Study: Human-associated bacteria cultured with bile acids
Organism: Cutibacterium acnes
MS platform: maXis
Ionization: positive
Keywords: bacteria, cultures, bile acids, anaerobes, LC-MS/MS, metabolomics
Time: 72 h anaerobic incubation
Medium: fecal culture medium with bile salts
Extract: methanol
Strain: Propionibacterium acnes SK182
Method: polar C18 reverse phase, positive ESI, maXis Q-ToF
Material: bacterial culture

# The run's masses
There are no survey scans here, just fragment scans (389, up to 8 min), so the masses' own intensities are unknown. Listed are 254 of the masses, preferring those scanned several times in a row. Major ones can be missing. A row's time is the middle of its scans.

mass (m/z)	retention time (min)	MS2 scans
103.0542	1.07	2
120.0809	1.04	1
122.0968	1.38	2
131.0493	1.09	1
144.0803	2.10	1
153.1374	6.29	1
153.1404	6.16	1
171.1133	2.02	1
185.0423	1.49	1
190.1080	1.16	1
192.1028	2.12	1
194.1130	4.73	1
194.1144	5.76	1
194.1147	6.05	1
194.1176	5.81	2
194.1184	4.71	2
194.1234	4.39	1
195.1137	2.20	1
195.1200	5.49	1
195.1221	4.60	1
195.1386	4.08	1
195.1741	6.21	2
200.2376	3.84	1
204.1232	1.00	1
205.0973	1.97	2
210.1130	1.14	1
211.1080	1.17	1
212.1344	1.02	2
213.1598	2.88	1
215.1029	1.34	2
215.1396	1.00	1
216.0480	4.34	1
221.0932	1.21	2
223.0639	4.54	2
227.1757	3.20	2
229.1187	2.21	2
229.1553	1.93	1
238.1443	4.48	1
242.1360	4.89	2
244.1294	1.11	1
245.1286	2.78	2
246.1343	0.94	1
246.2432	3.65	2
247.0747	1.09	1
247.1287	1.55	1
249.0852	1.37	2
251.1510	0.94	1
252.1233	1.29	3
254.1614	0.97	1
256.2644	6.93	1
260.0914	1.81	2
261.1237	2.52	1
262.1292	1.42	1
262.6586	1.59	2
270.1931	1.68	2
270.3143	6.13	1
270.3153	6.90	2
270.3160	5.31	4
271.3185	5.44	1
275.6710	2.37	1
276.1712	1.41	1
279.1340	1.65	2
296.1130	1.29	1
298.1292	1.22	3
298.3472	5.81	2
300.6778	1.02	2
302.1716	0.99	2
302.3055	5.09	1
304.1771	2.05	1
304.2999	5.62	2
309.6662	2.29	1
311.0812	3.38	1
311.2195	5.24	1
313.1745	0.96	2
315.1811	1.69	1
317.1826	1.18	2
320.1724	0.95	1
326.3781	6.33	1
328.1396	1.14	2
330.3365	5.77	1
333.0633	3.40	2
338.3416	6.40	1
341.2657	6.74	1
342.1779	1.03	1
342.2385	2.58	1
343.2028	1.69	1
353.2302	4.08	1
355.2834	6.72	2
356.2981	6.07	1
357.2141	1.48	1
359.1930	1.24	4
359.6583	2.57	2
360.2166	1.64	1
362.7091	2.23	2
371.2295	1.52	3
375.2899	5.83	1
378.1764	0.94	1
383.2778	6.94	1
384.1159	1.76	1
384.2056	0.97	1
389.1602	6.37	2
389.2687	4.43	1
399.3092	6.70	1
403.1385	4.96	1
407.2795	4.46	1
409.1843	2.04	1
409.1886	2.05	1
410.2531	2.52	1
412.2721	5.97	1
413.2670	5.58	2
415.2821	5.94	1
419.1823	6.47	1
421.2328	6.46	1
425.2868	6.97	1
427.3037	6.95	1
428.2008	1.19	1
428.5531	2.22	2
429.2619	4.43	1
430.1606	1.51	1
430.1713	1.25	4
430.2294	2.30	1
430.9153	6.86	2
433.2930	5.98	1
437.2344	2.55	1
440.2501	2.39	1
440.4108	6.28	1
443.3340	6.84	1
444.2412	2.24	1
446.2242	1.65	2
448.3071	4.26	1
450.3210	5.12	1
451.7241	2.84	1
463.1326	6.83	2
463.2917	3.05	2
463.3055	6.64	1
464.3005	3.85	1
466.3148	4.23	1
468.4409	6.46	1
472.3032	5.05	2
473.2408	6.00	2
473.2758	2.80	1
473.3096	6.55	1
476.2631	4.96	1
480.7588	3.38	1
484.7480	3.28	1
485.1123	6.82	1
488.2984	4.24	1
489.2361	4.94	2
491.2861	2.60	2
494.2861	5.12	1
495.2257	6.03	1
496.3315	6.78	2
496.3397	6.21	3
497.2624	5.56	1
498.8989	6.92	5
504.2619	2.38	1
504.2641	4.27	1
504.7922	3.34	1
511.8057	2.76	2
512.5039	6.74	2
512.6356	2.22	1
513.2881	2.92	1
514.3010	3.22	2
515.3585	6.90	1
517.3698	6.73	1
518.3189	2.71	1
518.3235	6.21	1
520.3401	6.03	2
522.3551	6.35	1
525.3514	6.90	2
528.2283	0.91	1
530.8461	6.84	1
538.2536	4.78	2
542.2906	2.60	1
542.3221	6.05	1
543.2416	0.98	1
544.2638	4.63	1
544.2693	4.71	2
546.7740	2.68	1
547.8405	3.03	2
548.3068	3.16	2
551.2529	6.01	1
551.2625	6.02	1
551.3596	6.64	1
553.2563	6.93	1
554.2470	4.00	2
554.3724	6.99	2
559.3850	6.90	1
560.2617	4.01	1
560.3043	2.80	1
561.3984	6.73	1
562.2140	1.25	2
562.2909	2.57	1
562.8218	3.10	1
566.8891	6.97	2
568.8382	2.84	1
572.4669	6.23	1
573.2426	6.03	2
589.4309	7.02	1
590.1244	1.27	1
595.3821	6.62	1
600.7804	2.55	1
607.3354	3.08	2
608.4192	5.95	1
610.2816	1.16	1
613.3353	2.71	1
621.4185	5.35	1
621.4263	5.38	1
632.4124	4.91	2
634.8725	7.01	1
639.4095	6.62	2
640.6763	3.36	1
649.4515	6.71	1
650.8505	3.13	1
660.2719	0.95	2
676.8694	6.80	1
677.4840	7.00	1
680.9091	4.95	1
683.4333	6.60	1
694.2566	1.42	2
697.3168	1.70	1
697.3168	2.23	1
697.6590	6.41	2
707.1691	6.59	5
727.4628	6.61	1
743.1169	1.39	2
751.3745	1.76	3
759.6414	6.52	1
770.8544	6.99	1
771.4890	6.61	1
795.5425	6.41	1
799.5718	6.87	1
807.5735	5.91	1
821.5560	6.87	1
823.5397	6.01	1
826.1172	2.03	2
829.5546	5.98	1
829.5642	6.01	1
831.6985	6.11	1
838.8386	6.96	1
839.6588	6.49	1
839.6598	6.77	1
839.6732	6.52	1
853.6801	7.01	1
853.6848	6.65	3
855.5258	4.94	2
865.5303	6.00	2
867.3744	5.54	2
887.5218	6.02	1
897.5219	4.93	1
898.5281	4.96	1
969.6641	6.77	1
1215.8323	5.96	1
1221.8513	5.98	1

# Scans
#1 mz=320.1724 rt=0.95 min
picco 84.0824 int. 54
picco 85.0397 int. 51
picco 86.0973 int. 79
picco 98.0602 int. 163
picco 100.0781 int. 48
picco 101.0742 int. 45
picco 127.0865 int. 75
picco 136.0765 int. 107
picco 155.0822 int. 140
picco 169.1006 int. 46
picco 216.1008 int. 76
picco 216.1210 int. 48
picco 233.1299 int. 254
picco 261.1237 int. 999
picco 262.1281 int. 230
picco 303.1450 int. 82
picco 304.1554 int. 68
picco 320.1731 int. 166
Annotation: [M+H]+ of C15H21N5O3; a weak lead is N=C(N)NCCCC1NC(=O)C(Cc2ccc(O)cc2)NC1=O or something close to it.
Peaks:
320.1731 C15H22N5O3+ (precursor)
303.1450 C15H19N4O3+
261.1237 C14H17N2O3+
155.0822 C7H11N2O2+
136.0765 C8H10NO+
127.0865 C6H11N2O+
98.0602 C5H8NO+
86.0973 C5H12N+
85.0397 C3H5N2O+

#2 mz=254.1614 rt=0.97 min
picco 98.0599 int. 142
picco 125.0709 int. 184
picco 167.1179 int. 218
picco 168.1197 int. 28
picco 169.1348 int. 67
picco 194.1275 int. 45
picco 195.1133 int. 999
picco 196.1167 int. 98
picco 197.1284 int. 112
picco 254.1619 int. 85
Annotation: [M+H]+ of C11H19N5O2; a weak lead is Verpacamide A, NC(N)=NCCCC1NC(=O)C2CCCN2C1=O or something close to it. Class: Carboxylic acids and derivatives.
Peaks:
254.1619 C11H20N5O2+ (precursor)
197.1284 C10H17N2O2+
195.1133 C10H15N2O2+
167.1179 C9H15N2O+
125.0709 C6H9N2O+
98.0599 C5H8NO+

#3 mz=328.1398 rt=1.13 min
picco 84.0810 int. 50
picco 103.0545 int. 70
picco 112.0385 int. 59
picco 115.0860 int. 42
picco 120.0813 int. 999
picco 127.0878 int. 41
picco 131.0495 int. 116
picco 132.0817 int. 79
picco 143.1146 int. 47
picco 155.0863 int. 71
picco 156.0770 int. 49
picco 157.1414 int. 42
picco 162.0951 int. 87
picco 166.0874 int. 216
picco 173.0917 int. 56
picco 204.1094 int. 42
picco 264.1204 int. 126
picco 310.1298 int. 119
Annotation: C15H22NO7+; most likely C15H21NO7 as [M+H]+. No structure assigned. Class: Carboxylic acids and derivatives. A better scan would help confirm this.
Peaks:
310.1298 C15H20NO6+
155.0863 C12H11+
132.0817 C9H10N+
131.0495 C9H7O+
120.0813 C8H10N+
112.0385 C5H6NO2+
103.0545 C8H7+
84.0810 C5H10N+

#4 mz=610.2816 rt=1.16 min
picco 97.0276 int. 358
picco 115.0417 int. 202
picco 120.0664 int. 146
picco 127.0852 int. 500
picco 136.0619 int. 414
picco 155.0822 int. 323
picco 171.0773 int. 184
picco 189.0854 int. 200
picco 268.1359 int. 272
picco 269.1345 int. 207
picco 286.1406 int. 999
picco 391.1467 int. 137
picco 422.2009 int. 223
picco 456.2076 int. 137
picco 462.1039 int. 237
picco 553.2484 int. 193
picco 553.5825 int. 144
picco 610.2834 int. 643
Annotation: [M+H]+ of C26H39N7O10; a weak lead is NCC(=O)N1CCCC1C(=O)N1CC(O)CC1C(=O)NCC(=O)N1CCCC1C(=O)N1CC(O)CC1C(=O)NCC(=O)O or something close to it. A better scan would help confirm this.
Peaks:
610.2834 C26H40N7O10+ (precursor)
456.2076 C19H30N5O8+
391.1467 C14H23N4O9+
269.1345 C9H21N2O7+
171.0773 C7H11N2O3+
155.0822 C7H11N2O2+
136.0619 C5H6N5+
120.0664 C4H10NO3+
115.0417 C8H5N+•
97.0276 C5H5O2+

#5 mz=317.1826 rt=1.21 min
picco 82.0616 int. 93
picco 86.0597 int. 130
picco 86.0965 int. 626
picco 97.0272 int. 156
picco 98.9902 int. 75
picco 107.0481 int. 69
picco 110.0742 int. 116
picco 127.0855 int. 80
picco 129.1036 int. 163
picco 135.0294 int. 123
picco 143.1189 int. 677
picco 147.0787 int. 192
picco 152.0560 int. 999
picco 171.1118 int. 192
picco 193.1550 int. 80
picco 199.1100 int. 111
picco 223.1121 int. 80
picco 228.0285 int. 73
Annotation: C13H25N4O5+; most likely C13H24N4O5 as [M+H]+. No structure assigned. A better scan would help confirm this.
Peaks:
199.1100 C12H13N3+•
193.1550 C8H21N2O3+
152.0560 C4H10NO5+
147.0787 C8H9N3+•
97.0272 C3H3N3O+•
86.0965 C5H12N+
86.0597 C4H8NO+
Candidates for C13H24N4O5 [M+H]+, with the chance of each:
Gly-Leu-Gln, CC(C)CC(NC(=O)CN)C(=O)NC(CCC(N)=O)C(=O)O 0.14
Gly-Ile-Gln, CCC(C)C(NC(=O)CN)C(=O)NC(CCC(N)=O)C(=O)O 0.10
something else 0.76

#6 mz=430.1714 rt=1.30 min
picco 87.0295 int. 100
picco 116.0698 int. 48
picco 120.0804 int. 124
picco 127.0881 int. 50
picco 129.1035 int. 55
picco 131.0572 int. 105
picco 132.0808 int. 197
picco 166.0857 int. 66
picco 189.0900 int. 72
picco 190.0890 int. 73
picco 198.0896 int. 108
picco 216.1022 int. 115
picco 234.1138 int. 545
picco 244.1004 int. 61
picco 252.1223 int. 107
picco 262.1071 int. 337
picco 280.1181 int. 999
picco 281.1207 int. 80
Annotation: C19H28NO10+; most likely C19H27NO10 as [M+H]+. No structure assigned.
Peaks:
280.1181 C14H18NO5+
262.1071 C14H16NO4+
252.1223 C13H18NO4+
216.1022 C13H14NO2+
198.0896 C10H14O4+•
166.0857 C9H12NO2+
132.0808 C9H10N+
120.0804 C8H10N+
116.0698 C5H10NO2+

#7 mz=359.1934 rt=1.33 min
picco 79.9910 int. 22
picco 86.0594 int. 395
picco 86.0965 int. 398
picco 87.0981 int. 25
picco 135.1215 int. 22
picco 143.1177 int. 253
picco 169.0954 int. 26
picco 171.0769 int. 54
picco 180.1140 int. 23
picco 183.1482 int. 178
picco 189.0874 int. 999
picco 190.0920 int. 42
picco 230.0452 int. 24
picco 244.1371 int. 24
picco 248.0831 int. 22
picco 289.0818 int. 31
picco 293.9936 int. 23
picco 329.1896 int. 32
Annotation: C15H27N4O6+; most likely C15H26N4O6 as [M+H]+. No structure assigned. Class: Carboxylic acids and derivatives.
Peaks:
189.0874 C7H13N2O4+
171.0769 C7H11N2O3+
143.1177 C7H15N2O+
86.0965 C5H12N+
86.0594 C4H8NO+
Candidates for C15H26N4O6 [M+H]+, with the chance of each:
CC(C)CC(NC(=O)CN)C(=O)N1CC(O)CC1C(=O)NCC(=O)O (in silico) 0.10
CCC(C)C(NC(=O)CN)C(=O)N1CC(O)CC1C(=O)NCC(=O)O (in silico) 0.04
something else 0.86

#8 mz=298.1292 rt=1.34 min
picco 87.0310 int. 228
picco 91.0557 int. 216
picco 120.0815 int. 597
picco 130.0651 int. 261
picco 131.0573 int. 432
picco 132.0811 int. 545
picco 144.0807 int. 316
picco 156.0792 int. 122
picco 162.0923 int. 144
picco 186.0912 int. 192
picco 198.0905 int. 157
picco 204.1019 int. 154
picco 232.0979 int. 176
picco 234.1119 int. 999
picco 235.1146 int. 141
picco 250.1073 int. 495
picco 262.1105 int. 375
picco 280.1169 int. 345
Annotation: C14H20NO6+; most likely C14H19NO6 as [M+H]+. No structure assigned.
Peaks:
280.1169 C14H18NO5+
250.1073 C13H16NO4+
234.1119 C13H16NO3+
204.1019 C12H14NO2+
198.0905 C13H12NO+
186.0912 C12H12NO+
162.0923 C10H12NO+
144.0807 C10H10N+
132.0811 C9H10N+
130.0651 C9H8N+
120.0815 C8H10N+
Candidates for C14H19NO6 [M+H]+, with the chance of each:
O=C(O)C(Cc1ccccc1)NCC(=O)C(O)C(O)CO 0.22
O=C(O)C(Cc1ccccc1)NCC1(O)OCC(O)C1O 0.10
O=CC(NC(Cc1ccccc1)C(=O)O)C(O)C(O)CO (in silico) 0.03
something else 0.65

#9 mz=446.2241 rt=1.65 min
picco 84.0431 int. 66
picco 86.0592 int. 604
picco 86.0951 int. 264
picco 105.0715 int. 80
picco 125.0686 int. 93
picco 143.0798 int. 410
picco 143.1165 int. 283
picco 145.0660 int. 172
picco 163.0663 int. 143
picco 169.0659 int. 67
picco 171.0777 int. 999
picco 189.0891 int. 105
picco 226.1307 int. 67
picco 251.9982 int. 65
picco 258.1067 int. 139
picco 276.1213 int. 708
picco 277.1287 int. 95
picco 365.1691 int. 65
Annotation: C18H32N5O8+; most likely C18H31N5O8 as [M+H]+. No structure assigned.
Peaks:
277.1287 C12H21O7+
226.1307 C9H16N5O2+
189.0891 C10H11N3O+•
86.0592 C4H8NO+
Candidates for C18H31N5O8 [M+H]+, with the chance of each:
CC(C)CC(NC(=O)CN)C(=O)N1CC(O)CC1C(=O)NCC(=O)NC(CO)C(=O)O (in silico) 0.07
CCC(C)C(NC(=O)CN)C(=O)N1CC(O)CC1C(=O)NCC(=O)NC(CO)C(=O)O (in silico) 0.04
something else 0.89

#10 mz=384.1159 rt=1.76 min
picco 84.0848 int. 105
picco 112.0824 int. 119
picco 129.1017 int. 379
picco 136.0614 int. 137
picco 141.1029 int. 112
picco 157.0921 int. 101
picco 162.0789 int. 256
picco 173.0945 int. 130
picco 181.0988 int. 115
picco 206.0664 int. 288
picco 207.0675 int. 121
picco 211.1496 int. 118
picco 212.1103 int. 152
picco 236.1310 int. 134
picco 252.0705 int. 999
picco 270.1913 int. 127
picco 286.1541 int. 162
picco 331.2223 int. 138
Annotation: [M+H]+ of C14H17N5O8; best candidate, uncertain: S-N6-succinyladenosine, O=C(O)CC(Nc1ncnc2c1ncn2C1OC(CO)C(O)C1O)C(=O)O.
Peaks:
252.0705 C8H14NO8+
173.0945 C10H11N3+•
162.0789 C9H10N2O+•
141.1029 C7H13N2O+
129.1017 C6H13N2O+
Candidates for C14H17N5O8 [M+H]+, with the chance of each:
S-N6-succinyladenosine, O=C(O)CC(Nc1ncnc2c1ncn2C1OC(CO)C(O)C1O)C(=O)O 0.50
Nc1nc2c(c(=O)[nH]1)n(CC=CC(=O)O)c(=O)n2C1OC(CO)C(O)C1O 0.05
O=C(O)CN(CC(=O)O)c1ncnc2c1ncn2C1OC(CO)C(O)C1O 0.03
something else 0.42

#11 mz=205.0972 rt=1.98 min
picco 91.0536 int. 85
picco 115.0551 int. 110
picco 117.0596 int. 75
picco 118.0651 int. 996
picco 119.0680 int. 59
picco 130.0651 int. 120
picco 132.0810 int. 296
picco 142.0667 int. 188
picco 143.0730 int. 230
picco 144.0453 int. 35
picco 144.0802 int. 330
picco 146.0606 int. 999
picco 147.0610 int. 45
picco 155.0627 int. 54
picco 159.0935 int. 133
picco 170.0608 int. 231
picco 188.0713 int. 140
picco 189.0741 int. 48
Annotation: Level 2: Tryptophan | C11H12N2O2 | [M+H]+ | NC(Cc1c[nH]c2ccccc12)C(=O)O. (Organoheterocyclic compounds / Indoles and derivatives).
Peaks:
188.0713 C11H10NO2+
170.0608 C11H8NO+
146.0606 C9H8NO+
144.0802 C10H10N+
143.0730 C10H9N+•
132.0810 C9H10N+ (piece *Cc1c[nH]c2ccccc12)
130.0651 C9H8N+ indolylmethyl (quinolinium)
118.0651 C8H8N+ (piece *c1c[nH]c2ccccc12)
115.0551 C9H7+
91.0536 C7H7+

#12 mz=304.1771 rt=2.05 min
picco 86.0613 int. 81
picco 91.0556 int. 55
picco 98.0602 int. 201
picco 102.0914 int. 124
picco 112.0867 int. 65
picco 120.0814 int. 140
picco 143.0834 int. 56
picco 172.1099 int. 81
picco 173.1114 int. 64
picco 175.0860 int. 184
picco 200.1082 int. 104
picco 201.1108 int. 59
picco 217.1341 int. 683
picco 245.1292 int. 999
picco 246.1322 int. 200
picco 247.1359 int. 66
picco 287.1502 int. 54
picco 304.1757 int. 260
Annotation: [M+H]+ of C15H21N5O2; probably N=C(N)NCCCC1NC(=O)C(Cc2ccccc2)NC1=O or a near isomer. Class: Carboxylic acids and derivatives.
Peaks:
304.1757 C15H22N5O2+ (precursor)
287.1502 C15H19N4O2+
245.1292 C14H17N2O2+
217.1341 C13H17N2O+
175.0860 C10H11N2O+
120.0814 C8H10N+
112.0867 C5H10N3+
102.0914 C5H12NO+
98.0602 C5H8NO+

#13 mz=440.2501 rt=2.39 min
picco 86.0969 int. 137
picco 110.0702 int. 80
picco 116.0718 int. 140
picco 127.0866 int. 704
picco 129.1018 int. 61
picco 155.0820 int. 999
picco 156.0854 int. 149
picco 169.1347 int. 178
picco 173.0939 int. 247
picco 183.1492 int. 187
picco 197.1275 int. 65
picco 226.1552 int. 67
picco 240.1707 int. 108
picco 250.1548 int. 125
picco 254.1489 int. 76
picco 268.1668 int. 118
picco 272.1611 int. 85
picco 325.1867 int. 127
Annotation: [M+H]+ of C20H33N5O6; a weak lead is CC(C)CC(NC(=O)C1CCCN1C(=O)CN)C(=O)NCC(=O)N1CCCC1C(=O)O or something close to it. Class: Polypeptides.
Peaks:
325.1867 C15H25N4O4+
272.1611 C12H22N3O4+
254.1489 C12H20N3O3+
250.1548 C13H20N3O2+
240.1707 C12H22N3O2+
226.1552 C11H20N3O2+
183.1492 C10H19N2O+
173.0939 C10H11N3+•
155.0820 C7H11N2O2+
129.1018 C6H13N2O+
127.0866 C6H11N2O+
86.0969 C5H12N+
Candidates for C20H33N5O6 [M+H]+, with the chance of each:
CC(C)CC(NC(=O)C1CCCN1C(=O)CN)C(=O)NCC(=O)N1CCCC1C(=O)O 0.39
CCC(C)C(NC(=O)C1CCCN1C(=O)CN)C(=O)NCC(=O)N1CCCC1C(=O)O 0.15
something else 0.46

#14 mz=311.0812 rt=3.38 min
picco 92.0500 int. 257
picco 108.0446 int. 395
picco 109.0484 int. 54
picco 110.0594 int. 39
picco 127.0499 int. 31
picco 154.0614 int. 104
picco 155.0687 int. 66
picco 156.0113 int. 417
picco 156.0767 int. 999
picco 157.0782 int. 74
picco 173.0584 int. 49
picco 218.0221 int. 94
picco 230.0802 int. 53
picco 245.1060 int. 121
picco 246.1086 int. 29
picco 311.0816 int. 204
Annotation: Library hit: Sulfadimethoxine; C12H14N4O4S; [M+H]+; COc1cc(NS(=O)(=O)c2ccc(N)cc2)nc(OC)n1. Alternative with the same formula: Sulfadoxine (COc1ncnc(NS(=O)(=O)c2ccc(N)cc2)c1OC). Class: Benzenoids / Benzene and substituted derivatives.
Peaks:
311.0816 C12H15N4O4S+ (precursor)
218.0221 C6H8N3O4S+
156.0767 C6H10N3O2+
156.0113 C6H6NO2S+
154.0614 C6H8N3O2+
127.0499 C5H7N2O2+
110.0594 C6H8NO+
108.0446 C6H6NO+
92.0500 C6H6N+

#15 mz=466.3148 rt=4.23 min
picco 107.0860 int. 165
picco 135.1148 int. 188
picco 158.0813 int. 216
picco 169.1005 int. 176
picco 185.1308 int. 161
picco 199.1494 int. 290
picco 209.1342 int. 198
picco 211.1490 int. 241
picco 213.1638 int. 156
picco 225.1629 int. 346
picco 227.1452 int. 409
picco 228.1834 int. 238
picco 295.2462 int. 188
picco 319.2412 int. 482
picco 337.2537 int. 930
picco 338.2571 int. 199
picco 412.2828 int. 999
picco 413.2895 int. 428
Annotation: Formula C26H43NO6, ion [M+H]+. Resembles glycocholic acid (CC(CCC(O)=NCC(=O)O)C1CCC2C3C(O)CC4CC(O)CCC4(C)C3CC(O)C12C) but not peak for peak; possibly an isomer. Class: Steroids and steroid derivatives.
Peaks:
412.2828 C23H40O6+•
337.2537 C24H33O+
319.2412 C24H31+
225.1629 C17H21+
213.1638 C16H21+
211.1490 C16H19+
169.1005 C13H13+
158.0813 C7H12NO3+
107.0860 C8H11+

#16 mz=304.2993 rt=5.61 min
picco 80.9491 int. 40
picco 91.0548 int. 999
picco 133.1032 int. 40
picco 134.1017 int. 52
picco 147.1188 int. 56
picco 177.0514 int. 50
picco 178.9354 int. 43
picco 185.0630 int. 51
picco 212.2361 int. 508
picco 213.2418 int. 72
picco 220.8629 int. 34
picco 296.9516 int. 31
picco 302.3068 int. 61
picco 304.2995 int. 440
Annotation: [M]+ of C21H38N; probably Benzododecinium, CCCCCCCCCCCC[N+](C)(C)Cc1ccccc1 or a near isomer. Class: Benzene and substituted derivatives. A better scan would help confirm this.
Peaks:
304.2995 C21H38N+ (precursor)
91.0548 C7H7+

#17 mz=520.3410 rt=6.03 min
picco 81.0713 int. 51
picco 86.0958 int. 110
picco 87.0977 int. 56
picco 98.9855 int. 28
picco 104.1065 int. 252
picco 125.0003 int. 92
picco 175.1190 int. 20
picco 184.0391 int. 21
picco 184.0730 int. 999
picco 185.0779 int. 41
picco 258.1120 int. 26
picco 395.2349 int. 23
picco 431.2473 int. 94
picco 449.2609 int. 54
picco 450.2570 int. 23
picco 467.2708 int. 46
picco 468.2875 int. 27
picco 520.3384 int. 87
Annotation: Lipid: LPC 18:2 (C26H50NO7P, [M+H]+).
Peaks:
520.3384 C26H51NO7P+ (precursor)
184.0730 C5H15NO4P+
125.0003 C2H6O4P+
104.1065 C5H14NO+
86.0958 C5H12N+

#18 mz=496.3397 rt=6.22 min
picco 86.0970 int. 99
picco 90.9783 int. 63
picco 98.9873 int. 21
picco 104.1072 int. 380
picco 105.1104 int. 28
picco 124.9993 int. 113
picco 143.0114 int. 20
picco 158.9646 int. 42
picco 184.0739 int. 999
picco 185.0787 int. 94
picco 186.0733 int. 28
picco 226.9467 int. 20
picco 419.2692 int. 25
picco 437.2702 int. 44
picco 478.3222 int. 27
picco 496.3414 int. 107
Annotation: [M+H]+ of LPC 16:0, C24H50NO7P (rule-based lipid annotation).
Peaks:
496.3414 C24H51NO7P+ (precursor)
184.0739 C5H15NO4P+
124.9993 C2H6O4P+
104.1072 C5H14NO+
86.0970 C5H12N+

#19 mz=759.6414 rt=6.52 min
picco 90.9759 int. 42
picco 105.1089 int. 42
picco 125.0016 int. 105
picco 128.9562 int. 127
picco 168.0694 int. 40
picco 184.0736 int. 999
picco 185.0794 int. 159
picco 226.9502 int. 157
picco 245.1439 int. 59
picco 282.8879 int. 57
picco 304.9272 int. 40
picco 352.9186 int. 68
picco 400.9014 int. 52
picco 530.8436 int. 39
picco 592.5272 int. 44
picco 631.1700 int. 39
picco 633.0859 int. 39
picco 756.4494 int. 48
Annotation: Fragments are those of a sphingomyelin. Mass fits SM 38:1;O2, C43H87N2O6P, as [M+H]+.
Peaks:
184.0736 C5H15NO4P+

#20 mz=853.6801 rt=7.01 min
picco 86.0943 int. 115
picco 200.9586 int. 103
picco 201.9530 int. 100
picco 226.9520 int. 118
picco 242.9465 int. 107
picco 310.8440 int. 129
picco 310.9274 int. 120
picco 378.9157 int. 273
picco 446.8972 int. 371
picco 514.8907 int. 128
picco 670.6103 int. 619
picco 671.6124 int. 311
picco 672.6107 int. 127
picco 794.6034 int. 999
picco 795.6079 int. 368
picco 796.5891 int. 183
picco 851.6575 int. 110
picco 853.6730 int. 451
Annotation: Likely the lipid SM 42:1;O3 (C47H95N2O7P, [M+Na]+). A better scan would help confirm this.
Peaks:
853.6730 C47H95N2NaO7P+ (precursor)
794.6034 C44H86NNaO7P+
670.6103 C42H81NNaO3+

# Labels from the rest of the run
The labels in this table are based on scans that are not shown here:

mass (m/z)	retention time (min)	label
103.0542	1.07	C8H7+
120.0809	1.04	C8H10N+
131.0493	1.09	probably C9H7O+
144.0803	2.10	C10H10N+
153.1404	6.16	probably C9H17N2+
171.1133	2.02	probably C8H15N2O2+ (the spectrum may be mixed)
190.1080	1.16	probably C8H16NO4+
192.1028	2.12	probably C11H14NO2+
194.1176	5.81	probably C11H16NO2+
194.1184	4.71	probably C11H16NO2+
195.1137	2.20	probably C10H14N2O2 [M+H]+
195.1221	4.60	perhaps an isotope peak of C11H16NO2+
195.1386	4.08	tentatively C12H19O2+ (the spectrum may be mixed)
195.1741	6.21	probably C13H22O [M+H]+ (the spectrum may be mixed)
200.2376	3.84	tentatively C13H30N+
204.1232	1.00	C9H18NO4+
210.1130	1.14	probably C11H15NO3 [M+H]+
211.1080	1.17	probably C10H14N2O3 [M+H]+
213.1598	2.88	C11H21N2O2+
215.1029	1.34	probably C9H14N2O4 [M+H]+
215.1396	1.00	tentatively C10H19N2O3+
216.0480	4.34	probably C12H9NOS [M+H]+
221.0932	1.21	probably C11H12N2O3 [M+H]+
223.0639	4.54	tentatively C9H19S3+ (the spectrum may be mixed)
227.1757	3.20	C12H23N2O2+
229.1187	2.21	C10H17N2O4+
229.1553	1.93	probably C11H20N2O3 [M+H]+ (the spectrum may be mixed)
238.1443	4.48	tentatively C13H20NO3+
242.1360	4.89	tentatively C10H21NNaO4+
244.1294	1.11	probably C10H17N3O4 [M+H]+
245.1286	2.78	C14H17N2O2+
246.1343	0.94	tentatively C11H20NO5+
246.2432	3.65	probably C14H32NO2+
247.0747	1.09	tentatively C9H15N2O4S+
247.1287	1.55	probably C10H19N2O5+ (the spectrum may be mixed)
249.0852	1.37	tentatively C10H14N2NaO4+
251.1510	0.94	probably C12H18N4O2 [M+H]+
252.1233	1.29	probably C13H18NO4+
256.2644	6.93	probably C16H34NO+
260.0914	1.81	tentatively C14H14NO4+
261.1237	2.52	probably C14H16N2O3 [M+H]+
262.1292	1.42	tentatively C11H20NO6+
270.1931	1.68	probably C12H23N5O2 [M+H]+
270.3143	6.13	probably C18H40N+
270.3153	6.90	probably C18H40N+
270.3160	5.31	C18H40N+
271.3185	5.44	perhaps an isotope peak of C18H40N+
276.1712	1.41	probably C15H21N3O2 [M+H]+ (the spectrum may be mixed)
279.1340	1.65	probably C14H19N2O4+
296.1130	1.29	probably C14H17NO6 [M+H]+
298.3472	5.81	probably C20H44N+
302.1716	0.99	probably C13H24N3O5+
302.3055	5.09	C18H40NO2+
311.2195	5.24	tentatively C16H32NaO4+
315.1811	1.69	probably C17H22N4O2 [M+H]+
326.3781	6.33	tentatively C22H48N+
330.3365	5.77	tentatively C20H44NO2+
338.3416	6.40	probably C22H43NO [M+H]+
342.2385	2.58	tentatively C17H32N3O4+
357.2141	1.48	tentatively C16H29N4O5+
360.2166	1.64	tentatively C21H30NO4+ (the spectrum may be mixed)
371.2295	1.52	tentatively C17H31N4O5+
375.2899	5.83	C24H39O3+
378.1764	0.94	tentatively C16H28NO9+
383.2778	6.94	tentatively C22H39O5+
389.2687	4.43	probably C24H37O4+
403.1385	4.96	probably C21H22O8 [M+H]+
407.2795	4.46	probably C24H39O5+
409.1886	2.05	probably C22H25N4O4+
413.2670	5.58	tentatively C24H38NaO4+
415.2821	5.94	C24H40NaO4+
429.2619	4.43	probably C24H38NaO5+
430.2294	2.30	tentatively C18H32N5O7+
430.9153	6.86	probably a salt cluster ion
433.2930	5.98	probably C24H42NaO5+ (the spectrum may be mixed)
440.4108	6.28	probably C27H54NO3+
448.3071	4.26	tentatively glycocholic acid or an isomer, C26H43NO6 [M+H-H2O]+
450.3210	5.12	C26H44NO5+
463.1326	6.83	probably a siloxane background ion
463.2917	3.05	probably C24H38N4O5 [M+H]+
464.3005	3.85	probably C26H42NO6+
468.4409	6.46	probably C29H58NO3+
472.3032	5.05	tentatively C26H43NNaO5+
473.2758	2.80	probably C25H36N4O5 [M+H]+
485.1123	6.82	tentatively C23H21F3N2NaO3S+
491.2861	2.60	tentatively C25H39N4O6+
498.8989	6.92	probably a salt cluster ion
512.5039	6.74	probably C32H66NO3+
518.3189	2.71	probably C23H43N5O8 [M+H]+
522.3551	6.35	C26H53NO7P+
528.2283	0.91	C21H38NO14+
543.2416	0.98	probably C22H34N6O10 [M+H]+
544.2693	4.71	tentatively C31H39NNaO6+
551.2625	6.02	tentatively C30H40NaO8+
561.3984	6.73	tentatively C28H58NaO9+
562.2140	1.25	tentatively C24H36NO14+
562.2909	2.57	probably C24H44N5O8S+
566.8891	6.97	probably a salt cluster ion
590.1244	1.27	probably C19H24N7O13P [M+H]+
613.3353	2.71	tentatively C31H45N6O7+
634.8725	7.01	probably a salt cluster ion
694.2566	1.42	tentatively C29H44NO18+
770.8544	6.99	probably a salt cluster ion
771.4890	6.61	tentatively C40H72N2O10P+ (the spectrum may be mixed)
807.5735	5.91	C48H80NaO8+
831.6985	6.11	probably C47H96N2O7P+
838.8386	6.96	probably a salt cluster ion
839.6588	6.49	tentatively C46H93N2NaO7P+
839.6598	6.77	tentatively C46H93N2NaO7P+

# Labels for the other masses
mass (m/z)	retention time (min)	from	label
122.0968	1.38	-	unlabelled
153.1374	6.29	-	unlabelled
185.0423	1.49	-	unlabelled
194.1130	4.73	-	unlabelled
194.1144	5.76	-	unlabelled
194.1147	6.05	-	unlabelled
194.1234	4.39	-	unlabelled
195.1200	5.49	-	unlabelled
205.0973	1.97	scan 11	putatively Tryptophan, C11H12N2O2 [M+H]+
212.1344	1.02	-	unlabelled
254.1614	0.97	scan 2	tentatively Verpacamide A or an isomer, C11H19N5O2 [M+H]+
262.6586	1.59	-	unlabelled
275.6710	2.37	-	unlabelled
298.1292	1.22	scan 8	probably C14H19NO6 [M+H]+
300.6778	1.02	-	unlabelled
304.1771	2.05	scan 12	likely N=C(N)NCCCC1NC(=O)C(Cc2ccccc2)NC1=O or an isomer, C15H21N5O2 [M+H]+
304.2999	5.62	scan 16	likely Benzododecinium or an isomer, C21H38N [M]+, usually a lab contaminant
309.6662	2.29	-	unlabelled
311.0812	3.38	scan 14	putatively Sulfadimethoxine or an isomer, C12H14N4O4S [M+H]+, often an added standard
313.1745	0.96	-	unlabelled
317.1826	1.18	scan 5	probably C13H24N4O5 [M+H]+
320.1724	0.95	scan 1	tentatively N=C(N)NCCCC1NC(=O)C(Cc2ccc(O)cc2)NC1=O or an isomer, C15H21N5O3 [M+H]+
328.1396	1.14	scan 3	probably C15H21NO7 [M+H]+
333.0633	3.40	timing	probably [M+Na]+ of the molecule that gives 311.0812 (putatively Sulfadimethoxine or an isomer), often an added standard
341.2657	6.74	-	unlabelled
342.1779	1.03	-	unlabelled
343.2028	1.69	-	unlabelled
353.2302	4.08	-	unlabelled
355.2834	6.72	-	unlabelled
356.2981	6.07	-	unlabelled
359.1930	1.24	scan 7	probably C15H26N4O6 [M+H]+
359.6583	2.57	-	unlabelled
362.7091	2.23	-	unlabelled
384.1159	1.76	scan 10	tentatively S-N6-succinyladenosine, C14H17N5O8 [M+H]+
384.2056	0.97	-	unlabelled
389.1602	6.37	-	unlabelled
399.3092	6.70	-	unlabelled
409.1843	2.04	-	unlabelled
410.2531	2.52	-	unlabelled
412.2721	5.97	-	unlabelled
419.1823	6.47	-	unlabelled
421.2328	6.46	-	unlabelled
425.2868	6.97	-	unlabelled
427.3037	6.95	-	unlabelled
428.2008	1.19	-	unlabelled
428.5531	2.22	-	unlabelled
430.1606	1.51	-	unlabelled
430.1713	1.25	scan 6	probably C19H27NO10 [M+H]+
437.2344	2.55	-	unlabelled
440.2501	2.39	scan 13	tentatively CC(C)CC(NC(=O)C1CCCN1C(=O)CN)C(=O)NCC(=O)N1CCCC1C(=O)O or an isomer, C20H33N5O6 [M+H]+
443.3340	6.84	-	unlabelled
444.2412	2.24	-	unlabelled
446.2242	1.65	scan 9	probably C18H31N5O8 [M+H]+
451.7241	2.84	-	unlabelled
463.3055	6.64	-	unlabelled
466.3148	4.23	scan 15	tentatively glycocholic acid or an isomer, C26H43NO6 [M+H]+
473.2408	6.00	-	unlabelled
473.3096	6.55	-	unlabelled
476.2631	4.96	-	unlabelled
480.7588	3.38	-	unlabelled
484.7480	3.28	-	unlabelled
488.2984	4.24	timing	probably [M+Na]+ of the molecule that gives 466.3148 (tentatively glycocholic acid or an isomer)
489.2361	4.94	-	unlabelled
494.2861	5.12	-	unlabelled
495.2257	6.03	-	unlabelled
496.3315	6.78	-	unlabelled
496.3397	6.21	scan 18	LPC 16:0, C24H50NO7P [M+H]+
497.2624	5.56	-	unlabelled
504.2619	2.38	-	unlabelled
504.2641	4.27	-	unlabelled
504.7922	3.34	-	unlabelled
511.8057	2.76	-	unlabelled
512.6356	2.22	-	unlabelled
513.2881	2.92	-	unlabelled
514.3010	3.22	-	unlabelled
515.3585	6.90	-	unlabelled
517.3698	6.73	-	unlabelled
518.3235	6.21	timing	probably [M+Na]+ of the molecule that gives 496.3397 (LPC 16:0)
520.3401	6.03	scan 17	LPC 18:2, C26H50NO7P [M+H]+
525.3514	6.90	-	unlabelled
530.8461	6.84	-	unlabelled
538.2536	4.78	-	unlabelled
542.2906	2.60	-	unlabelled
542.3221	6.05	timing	probably [M+Na]+ of the molecule that gives 520.3401 (LPC 18:2)
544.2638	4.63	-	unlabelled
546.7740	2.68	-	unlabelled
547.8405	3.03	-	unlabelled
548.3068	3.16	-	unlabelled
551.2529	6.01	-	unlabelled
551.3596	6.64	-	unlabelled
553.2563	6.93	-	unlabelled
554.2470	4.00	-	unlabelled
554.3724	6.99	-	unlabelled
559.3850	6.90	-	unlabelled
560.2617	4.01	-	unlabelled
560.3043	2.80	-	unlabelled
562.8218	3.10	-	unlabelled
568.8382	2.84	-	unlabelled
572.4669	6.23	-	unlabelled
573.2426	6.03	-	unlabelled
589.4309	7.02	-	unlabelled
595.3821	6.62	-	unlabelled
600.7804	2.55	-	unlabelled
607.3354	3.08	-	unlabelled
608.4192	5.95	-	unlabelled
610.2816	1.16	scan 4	tentatively NCC(=O)N1CCCC1C(=O)N1CC(O)CC1C(=O)NCC(=O)N1CCCC1C(=O)N1CC(O)CC1C(=O)NCC(=O)O or an isomer, C26H39N7O10 [M+H]+
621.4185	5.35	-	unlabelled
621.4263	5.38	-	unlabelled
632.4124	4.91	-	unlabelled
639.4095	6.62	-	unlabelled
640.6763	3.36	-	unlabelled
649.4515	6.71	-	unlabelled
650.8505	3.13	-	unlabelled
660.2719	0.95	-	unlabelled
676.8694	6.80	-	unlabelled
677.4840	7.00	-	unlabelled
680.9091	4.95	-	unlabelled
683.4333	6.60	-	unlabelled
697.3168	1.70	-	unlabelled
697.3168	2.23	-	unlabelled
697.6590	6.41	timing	probably [2M+Na]+ of the molecule that gives 338.3416 (C22H43NO)
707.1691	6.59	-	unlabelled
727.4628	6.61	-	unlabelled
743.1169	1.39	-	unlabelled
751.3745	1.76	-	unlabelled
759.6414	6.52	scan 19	SM 38:1;O2, C43H87N2O6P [M+H]+
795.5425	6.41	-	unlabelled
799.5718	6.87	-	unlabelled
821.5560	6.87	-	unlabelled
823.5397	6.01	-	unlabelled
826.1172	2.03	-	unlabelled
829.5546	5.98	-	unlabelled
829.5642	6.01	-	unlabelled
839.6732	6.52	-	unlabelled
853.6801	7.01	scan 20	likely SM 42:1;O3, C47H95N2O7P [M+Na]+
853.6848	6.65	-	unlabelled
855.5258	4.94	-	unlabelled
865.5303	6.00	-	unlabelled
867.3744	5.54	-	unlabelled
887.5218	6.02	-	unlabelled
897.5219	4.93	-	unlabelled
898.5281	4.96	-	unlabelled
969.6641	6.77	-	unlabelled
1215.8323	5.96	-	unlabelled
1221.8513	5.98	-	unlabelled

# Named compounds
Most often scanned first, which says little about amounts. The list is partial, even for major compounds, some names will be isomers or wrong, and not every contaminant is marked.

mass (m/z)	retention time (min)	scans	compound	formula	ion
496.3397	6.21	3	LPC 16:0	C24H50NO7P	[M+H]+
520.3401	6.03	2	LPC 18:2	C26H50NO7P	[M+H]+
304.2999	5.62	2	likely Benzododecinium or an isomer, usually a lab contaminant	C21H38N	[M]+
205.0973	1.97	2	putatively Tryptophan	C11H12N2O2	[M+H]+
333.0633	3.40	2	putatively Sulfadimethoxine or an isomer, often an added standard	C12H14N4O4S	probably [M+Na]+
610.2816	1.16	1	tentatively NCC(=O)N1CCCC1C(=O)N1CC(O)CC1C(=O)NCC(=O)N1CCCC1C(=O)N1CC(O)CC1C(=O)NCC(=O)O or an isomer	C26H39N7O10	[M+H]+
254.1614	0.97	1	tentatively Verpacamide A or an isomer	C11H19N5O2	[M+H]+
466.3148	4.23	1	tentatively glycocholic acid or an isomer	C26H43NO6	[M+H]+
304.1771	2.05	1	likely N=C(N)NCCCC1NC(=O)C(Cc2ccccc2)NC1=O or an isomer	C15H21N5O2	[M+H]+
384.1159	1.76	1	tentatively S-N6-succinyladenosine	C14H17N5O8	[M+H]+
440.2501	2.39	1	tentatively CC(C)CC(NC(=O)C1CCCN1C(=O)CN)C(=O)NCC(=O)N1CCCC1C(=O)O or an isomer	C20H33N5O6	[M+H]+
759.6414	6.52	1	SM 38:1;O2	C43H87N2O6P	[M+H]+
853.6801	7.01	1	likely SM 42:1;O3	C47H95N2O7P	[M+Na]+
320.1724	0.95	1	tentatively N=C(N)NCCCC1NC(=O)C(Cc2ccc(O)cc2)NC1=O or an isomer	C15H21N5O3	[M+H]+